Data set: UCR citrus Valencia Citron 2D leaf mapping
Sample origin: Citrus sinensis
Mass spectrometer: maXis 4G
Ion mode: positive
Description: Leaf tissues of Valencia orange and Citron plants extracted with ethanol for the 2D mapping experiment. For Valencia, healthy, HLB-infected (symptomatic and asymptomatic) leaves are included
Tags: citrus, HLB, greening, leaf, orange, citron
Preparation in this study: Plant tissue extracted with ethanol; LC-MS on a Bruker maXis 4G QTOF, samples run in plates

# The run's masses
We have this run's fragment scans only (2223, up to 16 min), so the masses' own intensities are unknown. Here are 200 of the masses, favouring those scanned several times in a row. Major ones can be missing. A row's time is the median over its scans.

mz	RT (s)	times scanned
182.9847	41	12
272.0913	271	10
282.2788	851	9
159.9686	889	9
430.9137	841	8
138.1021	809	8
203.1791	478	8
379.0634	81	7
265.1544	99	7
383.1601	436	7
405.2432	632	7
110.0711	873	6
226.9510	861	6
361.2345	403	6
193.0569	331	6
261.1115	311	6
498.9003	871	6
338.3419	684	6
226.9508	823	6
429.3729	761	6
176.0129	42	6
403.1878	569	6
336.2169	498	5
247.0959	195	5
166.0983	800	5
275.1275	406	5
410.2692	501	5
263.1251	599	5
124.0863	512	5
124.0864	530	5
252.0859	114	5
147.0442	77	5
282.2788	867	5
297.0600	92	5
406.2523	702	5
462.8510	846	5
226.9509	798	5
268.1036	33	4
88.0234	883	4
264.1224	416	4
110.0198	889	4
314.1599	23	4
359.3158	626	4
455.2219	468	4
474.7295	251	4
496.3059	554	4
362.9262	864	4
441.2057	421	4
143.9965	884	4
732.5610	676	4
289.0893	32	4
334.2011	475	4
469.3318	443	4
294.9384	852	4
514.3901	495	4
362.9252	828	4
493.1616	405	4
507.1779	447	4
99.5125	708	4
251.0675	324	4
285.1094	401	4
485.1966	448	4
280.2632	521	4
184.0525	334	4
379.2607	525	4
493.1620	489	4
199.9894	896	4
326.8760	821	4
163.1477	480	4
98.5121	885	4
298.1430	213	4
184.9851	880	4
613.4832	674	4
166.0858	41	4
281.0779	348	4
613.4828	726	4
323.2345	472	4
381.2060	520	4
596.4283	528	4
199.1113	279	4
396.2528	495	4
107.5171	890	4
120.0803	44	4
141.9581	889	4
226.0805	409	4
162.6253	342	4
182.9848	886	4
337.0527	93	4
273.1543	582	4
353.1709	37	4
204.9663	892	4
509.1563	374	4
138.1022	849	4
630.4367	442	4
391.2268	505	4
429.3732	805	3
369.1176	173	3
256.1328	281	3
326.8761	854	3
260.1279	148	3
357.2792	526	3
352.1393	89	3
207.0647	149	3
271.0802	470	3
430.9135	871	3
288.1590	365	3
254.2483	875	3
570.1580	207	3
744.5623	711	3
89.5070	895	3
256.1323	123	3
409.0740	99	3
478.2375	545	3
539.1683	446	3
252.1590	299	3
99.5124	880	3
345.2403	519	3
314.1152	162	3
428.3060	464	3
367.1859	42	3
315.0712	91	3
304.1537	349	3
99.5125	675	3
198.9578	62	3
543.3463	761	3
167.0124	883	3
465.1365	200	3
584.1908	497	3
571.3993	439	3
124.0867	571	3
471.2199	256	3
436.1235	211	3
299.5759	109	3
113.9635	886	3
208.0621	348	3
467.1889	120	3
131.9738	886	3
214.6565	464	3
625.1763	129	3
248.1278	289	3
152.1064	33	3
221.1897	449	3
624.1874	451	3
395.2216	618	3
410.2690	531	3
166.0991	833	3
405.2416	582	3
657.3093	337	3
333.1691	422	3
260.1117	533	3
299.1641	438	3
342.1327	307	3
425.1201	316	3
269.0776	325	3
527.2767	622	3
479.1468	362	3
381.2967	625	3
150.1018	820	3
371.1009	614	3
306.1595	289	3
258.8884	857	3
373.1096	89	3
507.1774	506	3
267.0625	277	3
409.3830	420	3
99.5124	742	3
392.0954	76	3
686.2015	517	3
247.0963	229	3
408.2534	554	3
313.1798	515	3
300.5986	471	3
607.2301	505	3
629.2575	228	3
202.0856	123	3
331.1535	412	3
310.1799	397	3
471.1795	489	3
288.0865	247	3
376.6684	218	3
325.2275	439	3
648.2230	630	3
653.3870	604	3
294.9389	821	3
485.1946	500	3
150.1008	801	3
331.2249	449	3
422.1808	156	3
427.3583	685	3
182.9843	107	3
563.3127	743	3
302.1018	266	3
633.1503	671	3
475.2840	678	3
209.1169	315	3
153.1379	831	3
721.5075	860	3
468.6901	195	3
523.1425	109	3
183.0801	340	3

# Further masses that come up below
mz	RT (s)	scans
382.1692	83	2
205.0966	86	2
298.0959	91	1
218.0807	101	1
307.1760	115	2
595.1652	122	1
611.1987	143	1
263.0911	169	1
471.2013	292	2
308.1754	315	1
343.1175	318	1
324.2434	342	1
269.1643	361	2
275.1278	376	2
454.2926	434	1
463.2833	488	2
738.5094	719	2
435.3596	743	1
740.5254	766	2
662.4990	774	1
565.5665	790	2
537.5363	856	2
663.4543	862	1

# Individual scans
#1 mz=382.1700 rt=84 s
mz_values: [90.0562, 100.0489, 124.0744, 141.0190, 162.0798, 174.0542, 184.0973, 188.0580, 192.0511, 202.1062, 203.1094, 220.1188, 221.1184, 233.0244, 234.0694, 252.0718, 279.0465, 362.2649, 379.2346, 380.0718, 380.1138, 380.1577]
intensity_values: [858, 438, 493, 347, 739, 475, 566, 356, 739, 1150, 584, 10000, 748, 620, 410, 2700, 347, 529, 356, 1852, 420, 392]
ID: [M+H]+ of C16H23N5O6; a weak lead is Zeatin-o-glucoside, CC(=CCNc1ncnc2nc[nH]c12)COC1OC(CO)C(O)C(O)C1O or something close to it. A better scan would help confirm this.

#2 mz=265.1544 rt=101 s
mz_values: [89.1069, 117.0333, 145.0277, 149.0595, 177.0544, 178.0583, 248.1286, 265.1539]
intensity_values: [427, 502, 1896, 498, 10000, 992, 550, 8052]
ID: Losses: H3N (ammonia) to 248.1286. Marker ions: 177.0544 feruloyl acylium. [M+H]+, C14H20N2O3, c1cc(C=CC(=O)NCCCCN)cc(OC)c1O, Feruloylputrescine [level 2]

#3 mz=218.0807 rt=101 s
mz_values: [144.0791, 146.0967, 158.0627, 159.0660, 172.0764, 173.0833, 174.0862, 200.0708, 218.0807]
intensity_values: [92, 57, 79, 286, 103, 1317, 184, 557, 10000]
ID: [M+H]+ of C12H11NO3; best candidate, uncertain: 2-(1-methyl-4-oxoquinolin-2-yl)acetic acid, Cn1c(CC(=O)O)cc(=O)c2ccccc21.
Ranked candidates for C12H11NO3 [M+H]+:
  2-(1-methyl-4-oxoquinolin-2-yl)acetic acid, Cn1c(CC(=O)O)cc(=O)c2ccccc21, p=0.56
  2-(1-methyl-2-oxoquinolin-4-yl)acetic acid, Cn1c(=O)cc(CC(=O)O)c2ccccc21, p=0.06
  none of these, p=0.38

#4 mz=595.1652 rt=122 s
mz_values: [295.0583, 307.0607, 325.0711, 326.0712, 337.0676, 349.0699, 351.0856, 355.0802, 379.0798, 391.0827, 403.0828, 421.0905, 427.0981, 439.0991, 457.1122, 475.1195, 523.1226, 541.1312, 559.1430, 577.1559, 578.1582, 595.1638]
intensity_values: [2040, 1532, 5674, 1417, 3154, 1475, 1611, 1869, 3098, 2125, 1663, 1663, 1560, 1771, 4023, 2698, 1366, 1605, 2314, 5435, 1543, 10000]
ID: Fragments: 577.1559 C27H29O14+, 457.1122 C23H21O10+, 325.0711 C18H13O6+. Neutral formula C27H30O15 ([M+H]+); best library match Vicenin 2, SMILES O=c1cc(-c2ccc(O)cc2)oc2c(C3OC(CO)C(O)C(O)C3O)c(O)c(C3OC(CO)C(O)C(O)C3O)c(O)c12. Ambiguous: 5,7-dihydroxy-3-(4-hydroxyphenyl)-6,8-bis[3,4,5-trihydroxy-6-(hydroxymethyl)oxan-2-yl]chromen-4-one (O=c1c(-c2ccc(O)cc2)coc2c(C3OC(CO)C(O)C(O)C3O)c(O)c(C3OC(CO)C(O)C(O)C3O)c(O)c12) fits too.

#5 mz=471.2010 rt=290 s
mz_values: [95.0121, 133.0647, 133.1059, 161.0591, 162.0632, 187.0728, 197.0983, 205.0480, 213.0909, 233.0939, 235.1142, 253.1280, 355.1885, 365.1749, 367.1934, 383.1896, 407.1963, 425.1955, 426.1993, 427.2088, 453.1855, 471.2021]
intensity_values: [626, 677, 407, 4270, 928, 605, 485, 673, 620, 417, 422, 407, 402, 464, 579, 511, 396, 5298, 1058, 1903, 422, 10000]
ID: Level 3: C26H30O8 | [M+H]+ | Limonin or isomer | CC1(C)OC2CC(=O)OCC23C1CC(=O)C1(C)C3CCC2(C)C(c3ccoc3)OC(=O)C3OC321

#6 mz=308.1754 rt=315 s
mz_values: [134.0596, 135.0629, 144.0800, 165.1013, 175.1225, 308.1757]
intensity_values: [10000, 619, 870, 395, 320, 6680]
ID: Fragment formulas: 144.0800 C10H10N+, 134.0596 C8H8NO+. Likely Evodiamide, CNc1ccccc1C(=O)N(C)CCc1c[nH]c2ccccc12 (C19H21N3O, [M+H]+).
Ranked candidates for C19H21N3O [M+H]+:
  Evodiamide, CNc1ccccc1C(=O)N(C)CCc1c[nH]c2ccccc12, p=0.74
  none of these, p=0.26

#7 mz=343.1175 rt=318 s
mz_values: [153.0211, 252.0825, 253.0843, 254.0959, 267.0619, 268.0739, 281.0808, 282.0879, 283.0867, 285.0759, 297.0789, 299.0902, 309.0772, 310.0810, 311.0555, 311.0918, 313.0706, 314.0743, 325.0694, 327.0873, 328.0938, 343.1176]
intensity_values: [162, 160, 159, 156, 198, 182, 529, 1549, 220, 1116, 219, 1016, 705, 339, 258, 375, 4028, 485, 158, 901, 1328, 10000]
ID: Peaks explained: 313.0706 C17H13O6+, 299.0902 C17H15O5+, 285.0759 C16H13O5+. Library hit: Scutellarein tetramethyl ether; C19H18O6; [M+H]+; c1cc(OC)ccc1-c1cc(=O)c2c(OC)c(OC)c(OC)cc2o1.

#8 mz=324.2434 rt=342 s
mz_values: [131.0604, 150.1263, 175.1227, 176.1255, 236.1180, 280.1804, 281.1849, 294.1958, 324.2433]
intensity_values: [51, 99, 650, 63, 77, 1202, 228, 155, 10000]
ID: Likely 4-[4-(diethylamino)benzenecarboximidoyl]-N,N-diethylaniline, CCN(CC)c1ccc(C(=N)c2ccc(N(CC)CC)cc2)cc1 (C21H29N3, [M+H]+).
Ranked candidates for C21H29N3 [M+H]+:
  4-[4-(diethylamino)benzenecarboximidoyl]-N,N-diethylaniline, CCN(CC)c1ccc(C(=N)c2ccc(N(CC)CC)cc2)cc1, p=0.71
  4-[[4-(diethylamino)phenyl]iminomethyl]-N,N-diethylaniline, CCN(CC)c1ccc(C=Nc2ccc(N(CC)CC)cc2)cc1, p=0.03
  none of these, p=0.26

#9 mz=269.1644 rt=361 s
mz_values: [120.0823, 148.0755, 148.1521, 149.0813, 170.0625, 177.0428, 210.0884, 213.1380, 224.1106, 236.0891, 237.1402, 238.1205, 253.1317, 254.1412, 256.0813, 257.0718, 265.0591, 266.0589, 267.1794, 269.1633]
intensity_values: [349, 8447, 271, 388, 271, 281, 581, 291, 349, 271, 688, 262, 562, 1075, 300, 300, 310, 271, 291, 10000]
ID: [M+H]+ of C17H20N2O; best candidate, uncertain: Michler`s ketone, CN(C)c1ccc(C(=O)c2ccc(N(C)C)cc2)cc1. Class: Benzene and substituted derivatives.
Ranked candidates for C17H20N2O [M+H]+:
  Michler`s ketone, CN(C)c1ccc(C(=O)c2ccc(N(C)C)cc2)cc1, p=0.61
  none of these, p=0.39

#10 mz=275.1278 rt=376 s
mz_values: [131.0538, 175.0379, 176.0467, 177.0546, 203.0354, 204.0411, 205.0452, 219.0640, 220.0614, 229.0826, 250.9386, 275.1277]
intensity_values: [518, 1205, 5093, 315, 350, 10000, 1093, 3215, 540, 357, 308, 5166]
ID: Losses: C4H8 (butene) to 219.0640. Level 3: C16H18O4 | [M+H]+ | O-Methylcedrelopsin or isomer | COc1cc2ccc(=O)oc2c(CC=C(C)C)c1OC

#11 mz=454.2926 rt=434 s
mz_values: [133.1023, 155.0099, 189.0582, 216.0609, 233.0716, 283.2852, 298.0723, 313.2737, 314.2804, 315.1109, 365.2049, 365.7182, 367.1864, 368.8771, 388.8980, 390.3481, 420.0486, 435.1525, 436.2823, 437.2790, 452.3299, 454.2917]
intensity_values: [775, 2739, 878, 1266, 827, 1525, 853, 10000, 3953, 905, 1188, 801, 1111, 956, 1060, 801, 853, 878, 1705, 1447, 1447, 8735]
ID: Assigned ions: 436.2823 C21H43NO6P+, 313.2737 C19H37O3+, 155.0099 C3H8O5P+. lysophosphatidylethanolamine; LPE 16:0; C21H44NO7P; [M+H]+.

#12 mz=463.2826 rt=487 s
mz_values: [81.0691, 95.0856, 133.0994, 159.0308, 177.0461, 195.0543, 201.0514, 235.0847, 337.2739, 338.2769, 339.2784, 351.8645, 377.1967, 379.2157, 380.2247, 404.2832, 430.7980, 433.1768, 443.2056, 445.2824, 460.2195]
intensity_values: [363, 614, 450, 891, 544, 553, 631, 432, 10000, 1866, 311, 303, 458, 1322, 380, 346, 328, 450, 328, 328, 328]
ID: [M+H]+ of C23H43O7P; probably CCCCCC=CCC=CCCCCCCCC(=O)OCC(O)COP(=O)(O)OCC or a near isomer.

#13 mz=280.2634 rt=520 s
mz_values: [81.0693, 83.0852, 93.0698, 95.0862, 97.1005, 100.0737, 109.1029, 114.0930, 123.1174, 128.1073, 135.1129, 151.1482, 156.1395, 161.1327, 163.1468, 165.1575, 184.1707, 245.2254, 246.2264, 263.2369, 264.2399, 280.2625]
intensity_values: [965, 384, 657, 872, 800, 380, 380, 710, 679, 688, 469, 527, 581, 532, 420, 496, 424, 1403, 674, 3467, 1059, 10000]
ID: Tentatively the lipid FA 18:2 amide (C18H33NO, [M+H]+).

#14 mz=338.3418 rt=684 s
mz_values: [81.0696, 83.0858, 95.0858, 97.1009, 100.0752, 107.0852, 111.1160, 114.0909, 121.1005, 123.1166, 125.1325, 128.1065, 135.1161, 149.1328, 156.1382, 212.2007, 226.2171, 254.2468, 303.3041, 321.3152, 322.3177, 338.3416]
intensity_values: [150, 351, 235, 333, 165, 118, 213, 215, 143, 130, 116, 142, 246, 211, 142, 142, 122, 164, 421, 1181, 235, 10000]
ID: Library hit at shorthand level: FA 22:1 amide | C22H43NO | [M+H]+.

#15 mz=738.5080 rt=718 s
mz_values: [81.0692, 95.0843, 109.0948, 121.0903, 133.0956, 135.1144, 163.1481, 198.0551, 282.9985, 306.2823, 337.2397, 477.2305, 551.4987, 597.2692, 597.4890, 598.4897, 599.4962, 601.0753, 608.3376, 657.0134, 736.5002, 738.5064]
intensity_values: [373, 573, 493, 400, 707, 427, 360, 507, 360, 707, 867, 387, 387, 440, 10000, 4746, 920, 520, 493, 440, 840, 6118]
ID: Assigned ions: 597.4890 C39H65O4+, 198.0551 C12H8NO2+, 95.0843 C7H11+. PE 36:5, C41H72NO8P, [M+H]+; phosphatidylethanolamine by its class-specific fragments.

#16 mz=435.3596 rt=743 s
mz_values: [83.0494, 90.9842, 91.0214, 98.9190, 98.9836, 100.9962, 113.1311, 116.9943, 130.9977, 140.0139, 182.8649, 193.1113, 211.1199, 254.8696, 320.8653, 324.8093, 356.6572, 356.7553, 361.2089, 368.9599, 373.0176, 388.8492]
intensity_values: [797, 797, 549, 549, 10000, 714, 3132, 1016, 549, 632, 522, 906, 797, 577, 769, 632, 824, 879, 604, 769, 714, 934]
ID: Assigned ions: 98.9836 H4O4P+, 83.0494 C5H7O+. [M+H]+ of C24H51O4P; a weak lead is Tris(2-ethylhexyl)phosphate, CCCCC(CC)COP(=O)(OCC(CC)CCCC)OCC(CC)CCCC or something close to it.
Ranked candidates for C24H51O4P [M+H]+:
  Tris(2-ethylhexyl)phosphate, CCCCC(CC)COP(=O)(OCC(CC)CCCC)OCC(CC)CCCC, p=0.34
  trioctyl phosphate, CCCCCCCCOP(=O)(OCCCCCCCC)OCCCCCCCC, p=0.04
  didodecyl hydrogen phosphate, CCCCCCCCCCCCOP(=O)(O)OCCCCCCCCCCCC, p=0.03
  none of these, p=0.59

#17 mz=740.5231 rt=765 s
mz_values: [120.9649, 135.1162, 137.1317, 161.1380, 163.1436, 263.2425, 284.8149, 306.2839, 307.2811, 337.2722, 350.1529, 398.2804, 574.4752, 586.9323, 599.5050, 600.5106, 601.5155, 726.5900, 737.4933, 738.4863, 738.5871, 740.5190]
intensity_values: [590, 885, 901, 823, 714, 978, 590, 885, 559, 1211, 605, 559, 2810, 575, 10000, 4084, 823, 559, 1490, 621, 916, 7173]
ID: Fragments: 599.5050 C39H67O4+, 337.2722 C21H37O3+, 137.1317 C10H17+. PE 36:4, C41H74NO8P, [M+H]+; phosphatidylethanolamine by its class-specific fragments.

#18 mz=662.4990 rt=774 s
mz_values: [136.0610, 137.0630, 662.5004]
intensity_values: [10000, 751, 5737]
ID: [M+H]+ of C40H63N5O3; best candidate, uncertain: adenosylhopane, CC(CCC1OC(n2cnc3c(N)ncnc32)C(O)C1O)C1CCC2(C)C1CCC1(C)C2CCC2C3(C)CCCC(C)(C)C3CCC21C.
Ranked candidates for C40H63N5O3 [M+H]+:
  adenosylhopane, CC(CCC1OC(n2cnc3c(N)ncnc32)C(O)C1O)C1CCC2(C)C1CCC1(C)C2CCC2C3(C)CCCC(C)(C)C3CCC21C, p=0.52
  none of these, p=0.48

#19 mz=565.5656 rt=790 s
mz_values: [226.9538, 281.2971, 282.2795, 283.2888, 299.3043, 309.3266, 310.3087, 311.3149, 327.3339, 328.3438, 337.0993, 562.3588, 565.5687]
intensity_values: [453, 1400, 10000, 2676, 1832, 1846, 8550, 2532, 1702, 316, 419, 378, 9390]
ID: [M+H]+ of C36H72N2O2; probably N-[2-(hexadecanoylamino)ethyl]octadecanamide, CCCCCCCCCCCCCCCCCC(=O)NCCNC(=O)CCCCCCCCCCCCCCC or a near isomer. A better scan would help confirm this.

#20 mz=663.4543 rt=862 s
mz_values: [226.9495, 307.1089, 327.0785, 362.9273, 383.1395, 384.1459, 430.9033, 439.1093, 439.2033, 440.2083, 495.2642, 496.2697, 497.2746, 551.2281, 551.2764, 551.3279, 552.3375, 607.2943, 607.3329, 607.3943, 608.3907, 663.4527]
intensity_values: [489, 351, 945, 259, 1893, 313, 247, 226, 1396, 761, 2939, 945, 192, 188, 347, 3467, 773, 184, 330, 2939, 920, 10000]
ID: Likely Tris(2,4-di-tert-butylphenyl)phosphate, CC(C)(C)c1ccc(OP(=O)(Oc2ccc(C(C)(C)C)cc2C(C)(C)C)Oc2ccc(C(C)(C)C)cc2C(C)(C)C)c(C(C)(C)C)c1 (C42H63O4P, [M+H]+). Class: Organic phosphoric acids and derivatives.
Ranked candidates for C42H63O4P [M+H]+:
  Tris(2,4-di-tert-butylphenyl)phosphate, CC(C)(C)c1ccc(OP(=O)(Oc2ccc(C(C)(C)C)cc2C(C)(C)C)Oc2ccc(C(C)(C)C)cc2C(C)(C)C)c(C(C)(C)C)c1, p=0.81
  none of these, p=0.19

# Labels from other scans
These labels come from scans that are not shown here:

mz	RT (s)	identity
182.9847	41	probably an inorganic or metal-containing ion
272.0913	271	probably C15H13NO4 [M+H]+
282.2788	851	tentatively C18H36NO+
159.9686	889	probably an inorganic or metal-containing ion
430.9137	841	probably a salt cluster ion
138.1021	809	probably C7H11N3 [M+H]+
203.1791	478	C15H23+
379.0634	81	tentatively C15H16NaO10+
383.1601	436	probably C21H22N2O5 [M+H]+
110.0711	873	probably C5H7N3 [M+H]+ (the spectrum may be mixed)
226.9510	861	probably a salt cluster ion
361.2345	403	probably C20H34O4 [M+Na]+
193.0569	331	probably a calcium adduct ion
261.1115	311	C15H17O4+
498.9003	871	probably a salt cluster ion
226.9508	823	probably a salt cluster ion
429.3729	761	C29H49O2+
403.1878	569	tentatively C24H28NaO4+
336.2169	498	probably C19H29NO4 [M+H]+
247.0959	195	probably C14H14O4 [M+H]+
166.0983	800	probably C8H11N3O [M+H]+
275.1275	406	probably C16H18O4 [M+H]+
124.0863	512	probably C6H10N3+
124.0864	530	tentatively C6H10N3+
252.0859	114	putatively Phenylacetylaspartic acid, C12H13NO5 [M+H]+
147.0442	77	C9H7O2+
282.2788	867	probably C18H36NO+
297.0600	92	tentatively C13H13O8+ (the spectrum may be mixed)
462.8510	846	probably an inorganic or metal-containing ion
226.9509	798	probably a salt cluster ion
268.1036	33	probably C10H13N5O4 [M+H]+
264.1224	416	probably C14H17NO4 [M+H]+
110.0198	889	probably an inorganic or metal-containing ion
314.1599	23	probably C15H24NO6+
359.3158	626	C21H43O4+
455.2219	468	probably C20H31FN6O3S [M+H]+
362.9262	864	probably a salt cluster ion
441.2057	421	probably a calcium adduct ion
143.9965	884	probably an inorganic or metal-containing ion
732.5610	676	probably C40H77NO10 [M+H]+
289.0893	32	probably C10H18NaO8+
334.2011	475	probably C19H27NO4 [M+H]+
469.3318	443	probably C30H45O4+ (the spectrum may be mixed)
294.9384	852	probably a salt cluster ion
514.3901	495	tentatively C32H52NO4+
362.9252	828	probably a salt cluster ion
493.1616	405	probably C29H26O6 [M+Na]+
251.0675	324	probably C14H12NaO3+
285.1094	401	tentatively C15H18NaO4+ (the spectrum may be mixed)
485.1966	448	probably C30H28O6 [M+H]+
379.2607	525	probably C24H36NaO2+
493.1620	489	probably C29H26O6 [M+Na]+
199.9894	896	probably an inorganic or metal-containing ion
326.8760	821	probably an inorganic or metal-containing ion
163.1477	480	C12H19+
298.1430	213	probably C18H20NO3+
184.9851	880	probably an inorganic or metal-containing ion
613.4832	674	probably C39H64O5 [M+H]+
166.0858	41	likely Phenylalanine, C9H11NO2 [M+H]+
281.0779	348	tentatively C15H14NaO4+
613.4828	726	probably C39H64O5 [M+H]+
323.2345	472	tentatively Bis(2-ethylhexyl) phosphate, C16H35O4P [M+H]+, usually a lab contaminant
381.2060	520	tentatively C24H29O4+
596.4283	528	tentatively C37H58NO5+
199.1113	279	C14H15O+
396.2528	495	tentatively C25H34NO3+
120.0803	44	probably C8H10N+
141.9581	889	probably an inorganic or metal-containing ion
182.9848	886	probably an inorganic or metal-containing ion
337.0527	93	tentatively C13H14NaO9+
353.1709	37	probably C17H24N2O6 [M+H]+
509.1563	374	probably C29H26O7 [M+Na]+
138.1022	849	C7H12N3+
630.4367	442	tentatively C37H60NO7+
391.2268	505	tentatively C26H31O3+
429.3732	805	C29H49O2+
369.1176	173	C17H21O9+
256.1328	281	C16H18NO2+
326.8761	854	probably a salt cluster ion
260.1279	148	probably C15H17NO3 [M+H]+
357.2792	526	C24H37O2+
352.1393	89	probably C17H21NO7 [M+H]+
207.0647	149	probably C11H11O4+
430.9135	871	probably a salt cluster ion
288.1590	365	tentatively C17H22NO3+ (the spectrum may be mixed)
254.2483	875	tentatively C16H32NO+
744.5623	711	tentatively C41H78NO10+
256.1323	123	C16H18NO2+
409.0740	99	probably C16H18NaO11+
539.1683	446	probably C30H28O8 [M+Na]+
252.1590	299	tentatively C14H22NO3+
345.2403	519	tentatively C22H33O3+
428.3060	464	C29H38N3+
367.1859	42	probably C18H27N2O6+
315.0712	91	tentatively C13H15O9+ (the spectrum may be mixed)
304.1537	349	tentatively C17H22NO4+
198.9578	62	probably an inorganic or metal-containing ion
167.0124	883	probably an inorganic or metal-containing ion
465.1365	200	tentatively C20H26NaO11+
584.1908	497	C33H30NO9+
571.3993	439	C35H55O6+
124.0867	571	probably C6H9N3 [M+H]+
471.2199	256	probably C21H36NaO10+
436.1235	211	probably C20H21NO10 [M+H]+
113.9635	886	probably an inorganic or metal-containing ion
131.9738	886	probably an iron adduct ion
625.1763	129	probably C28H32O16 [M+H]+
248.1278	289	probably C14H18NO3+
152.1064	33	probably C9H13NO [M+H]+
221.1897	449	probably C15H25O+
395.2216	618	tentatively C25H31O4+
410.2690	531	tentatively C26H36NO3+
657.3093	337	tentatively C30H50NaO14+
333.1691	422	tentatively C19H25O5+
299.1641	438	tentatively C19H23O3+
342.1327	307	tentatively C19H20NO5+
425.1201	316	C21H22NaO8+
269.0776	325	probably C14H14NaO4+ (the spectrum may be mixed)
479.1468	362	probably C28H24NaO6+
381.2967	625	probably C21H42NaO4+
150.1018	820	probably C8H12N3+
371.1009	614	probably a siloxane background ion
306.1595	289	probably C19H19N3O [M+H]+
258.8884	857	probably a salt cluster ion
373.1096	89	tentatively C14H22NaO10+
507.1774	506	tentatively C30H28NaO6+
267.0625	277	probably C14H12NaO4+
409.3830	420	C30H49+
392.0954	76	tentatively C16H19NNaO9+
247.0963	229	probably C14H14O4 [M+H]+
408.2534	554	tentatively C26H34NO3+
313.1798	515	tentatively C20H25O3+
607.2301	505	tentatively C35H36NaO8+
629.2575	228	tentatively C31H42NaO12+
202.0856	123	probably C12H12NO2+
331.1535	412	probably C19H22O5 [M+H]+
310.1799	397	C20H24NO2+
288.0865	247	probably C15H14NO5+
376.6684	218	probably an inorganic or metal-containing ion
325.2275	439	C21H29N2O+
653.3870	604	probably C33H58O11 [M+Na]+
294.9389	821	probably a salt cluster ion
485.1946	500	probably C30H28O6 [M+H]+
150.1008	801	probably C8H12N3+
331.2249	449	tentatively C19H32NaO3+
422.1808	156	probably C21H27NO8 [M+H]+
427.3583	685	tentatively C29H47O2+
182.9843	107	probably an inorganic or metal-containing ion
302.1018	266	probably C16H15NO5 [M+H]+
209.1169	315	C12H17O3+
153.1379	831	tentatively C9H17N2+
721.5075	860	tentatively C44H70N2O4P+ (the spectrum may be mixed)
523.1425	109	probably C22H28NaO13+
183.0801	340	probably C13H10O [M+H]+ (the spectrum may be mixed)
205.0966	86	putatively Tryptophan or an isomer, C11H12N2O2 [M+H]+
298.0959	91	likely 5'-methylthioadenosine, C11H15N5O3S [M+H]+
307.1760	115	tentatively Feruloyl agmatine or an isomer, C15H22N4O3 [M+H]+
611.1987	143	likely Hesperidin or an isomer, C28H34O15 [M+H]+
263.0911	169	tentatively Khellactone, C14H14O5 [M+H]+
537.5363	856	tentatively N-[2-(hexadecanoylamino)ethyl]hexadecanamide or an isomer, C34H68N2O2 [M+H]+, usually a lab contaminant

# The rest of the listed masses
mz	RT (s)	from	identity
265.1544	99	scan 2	putatively Feruloylputrescine, C14H20N2O3 [M+H]+
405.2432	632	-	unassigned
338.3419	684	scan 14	putatively FA 22:1 amide, C22H43NO [M+H]+, usually a lab contaminant
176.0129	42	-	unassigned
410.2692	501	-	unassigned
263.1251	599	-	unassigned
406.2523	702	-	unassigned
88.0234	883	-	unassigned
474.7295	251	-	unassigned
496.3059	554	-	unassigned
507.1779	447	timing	probably [M+Na]+ of the molecule that gives 485.1966 (C30H28O6)
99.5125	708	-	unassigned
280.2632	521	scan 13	tentatively FA 18:2 amide, C18H33NO [M+H]+
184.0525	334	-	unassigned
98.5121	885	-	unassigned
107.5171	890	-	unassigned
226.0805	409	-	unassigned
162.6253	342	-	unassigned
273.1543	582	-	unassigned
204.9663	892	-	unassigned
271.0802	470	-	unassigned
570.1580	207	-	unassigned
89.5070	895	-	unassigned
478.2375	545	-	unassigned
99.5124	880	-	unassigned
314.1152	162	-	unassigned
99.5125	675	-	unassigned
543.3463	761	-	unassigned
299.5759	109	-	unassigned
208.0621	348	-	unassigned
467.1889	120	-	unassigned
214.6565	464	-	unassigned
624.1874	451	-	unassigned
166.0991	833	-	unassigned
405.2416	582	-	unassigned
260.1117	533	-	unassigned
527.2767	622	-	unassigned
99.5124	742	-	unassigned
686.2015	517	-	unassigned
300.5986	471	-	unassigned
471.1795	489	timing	probably [M+H]+ of the molecule that gives 493.1620 (C29H26O6)
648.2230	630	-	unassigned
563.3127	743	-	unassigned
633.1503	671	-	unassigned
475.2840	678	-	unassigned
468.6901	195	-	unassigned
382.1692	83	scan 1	tentatively Zeatin-o-glucoside or an isomer, C16H23N5O6 [M+H]+
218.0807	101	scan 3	tentatively 2-(1-methyl-4-oxoquinolin-2-yl)acetic acid, C12H11NO3 [M+H]+
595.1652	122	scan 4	putatively Vicenin 2 or an isomer, C27H30O15 [M+H]+
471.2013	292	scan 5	tentatively Limonin or an isomer, C26H30O8 [M+H]+
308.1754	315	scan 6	likely Evodiamide, C19H21N3O [M+H]+
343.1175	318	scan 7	putatively Scutellarein tetramethyl ether, C19H18O6 [M+H]+
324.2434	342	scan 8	likely 4-[4-(diethylamino)benzenecarboximidoyl]-N,N-diethylaniline, C21H29N3 [M+H]+, usually a lab contaminant
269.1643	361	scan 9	tentatively Michler`s ketone, C17H20N2O [M+H]+, usually a lab contaminant
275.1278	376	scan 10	tentatively O-Methylcedrelopsin or an isomer, C16H18O4 [M+H]+
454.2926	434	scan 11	LPE 16:0, C21H44NO7P [M+H]+
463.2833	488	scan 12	likely CCCCCC=CCC=CCCCCCCCC(=O)OCC(O)COP(=O)(O)OCC or an isomer, C23H43O7P [M+H]+
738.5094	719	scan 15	PE 36:5, C41H72NO8P [M+H]+
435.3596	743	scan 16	tentatively Tris(2-ethylhexyl)phosphate or an isomer, C24H51O4P [M+H]+, usually a lab contaminant
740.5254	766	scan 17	PE 36:4, C41H74NO8P [M+H]+
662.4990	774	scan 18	tentatively adenosylhopane, C40H63N5O3 [M+H]+
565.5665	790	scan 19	likely N-[2-(hexadecanoylamino)ethyl]octadecanamide or an isomer, C36H72N2O2 [M+H]+, usually a lab contaminant
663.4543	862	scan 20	likely Tris(2,4-di-tert-butylphenyl)phosphate, C42H63O4P [M+H]+, usually a lab contaminant

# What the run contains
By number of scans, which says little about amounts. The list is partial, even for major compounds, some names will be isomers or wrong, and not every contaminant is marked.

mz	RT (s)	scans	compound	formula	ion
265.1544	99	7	putatively Feruloylputrescine	C14H20N2O3	[M+H]+
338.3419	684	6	putatively FA 22:1 amide, usually a lab contaminant	C22H43NO	[M+H]+
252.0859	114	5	putatively Phenylacetylaspartic acid	C12H13NO5	[M+H]+
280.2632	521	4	tentatively FA 18:2 amide	C18H33NO	[M+H]+
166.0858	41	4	likely Phenylalanine	C9H11NO2	[M+H]+
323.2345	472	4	tentatively Bis(2-ethylhexyl) phosphate, usually a lab contaminant	C16H35O4P	[M+H]+
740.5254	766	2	PE 36:4	C41H74NO8P	[M+H]+
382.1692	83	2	tentatively Zeatin-o-glucoside or an isomer	C16H23N5O6	[M+H]+
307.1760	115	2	tentatively Feruloyl agmatine or an isomer	C15H22N4O3	[M+H]+
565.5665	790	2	likely N-[2-(hexadecanoylamino)ethyl]octadecanamide or an isomer, usually a lab contaminant	C36H72N2O2	[M+H]+
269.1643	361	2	tentatively Michler`s ketone, usually a lab contaminant	C17H20N2O	[M+H]+
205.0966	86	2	putatively Tryptophan or an isomer	C11H12N2O2	[M+H]+
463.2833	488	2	likely CCCCCC=CCC=CCCCCCCCC(=O)OCC(O)COP(=O)(O)OCC or an isomer	C23H43O7P	[M+H]+
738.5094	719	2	PE 36:5	C41H72NO8P	[M+H]+
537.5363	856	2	tentatively N-[2-(hexadecanoylamino)ethyl]hexadecanamide or an isomer, usually a lab contaminant	C34H68N2O2	[M+H]+
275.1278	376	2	tentatively O-Methylcedrelopsin or an isomer	C16H18O4	[M+H]+
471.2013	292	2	tentatively Limonin or an isomer	C26H30O8	[M+H]+
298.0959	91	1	likely 5'-methylthioadenosine	C11H15N5O3S	[M+H]+
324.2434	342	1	likely 4-[4-(diethylamino)benzenecarboximidoyl]-N,N-diethylaniline, usually a lab contaminant	C21H29N3	[M+H]+
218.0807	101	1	tentatively 2-(1-methyl-4-oxoquinolin-2-yl)acetic acid	C12H11NO3	[M+H]+
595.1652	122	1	putatively Vicenin 2 or an isomer	C27H30O15	[M+H]+
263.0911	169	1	tentatively Khellactone	C14H14O5	[M+H]+
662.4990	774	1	tentatively adenosylhopane	C40H63N5O3	[M+H]+
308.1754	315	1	likely Evodiamide	C19H21N3O	[M+H]+
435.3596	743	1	tentatively Tris(2-ethylhexyl)phosphate or an isomer, usually a lab contaminant	C24H51O4P	[M+H]+
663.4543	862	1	likely Tris(2,4-di-tert-butylphenyl)phosphate, usually a lab contaminant	C42H63O4P	[M+H]+
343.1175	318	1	putatively Scutellarein tetramethyl ether	C19H18O6	[M+H]+
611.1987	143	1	likely Hesperidin or an isomer	C28H34O15	[M+H]+
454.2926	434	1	LPE 16:0	C21H44NO7P	[M+H]+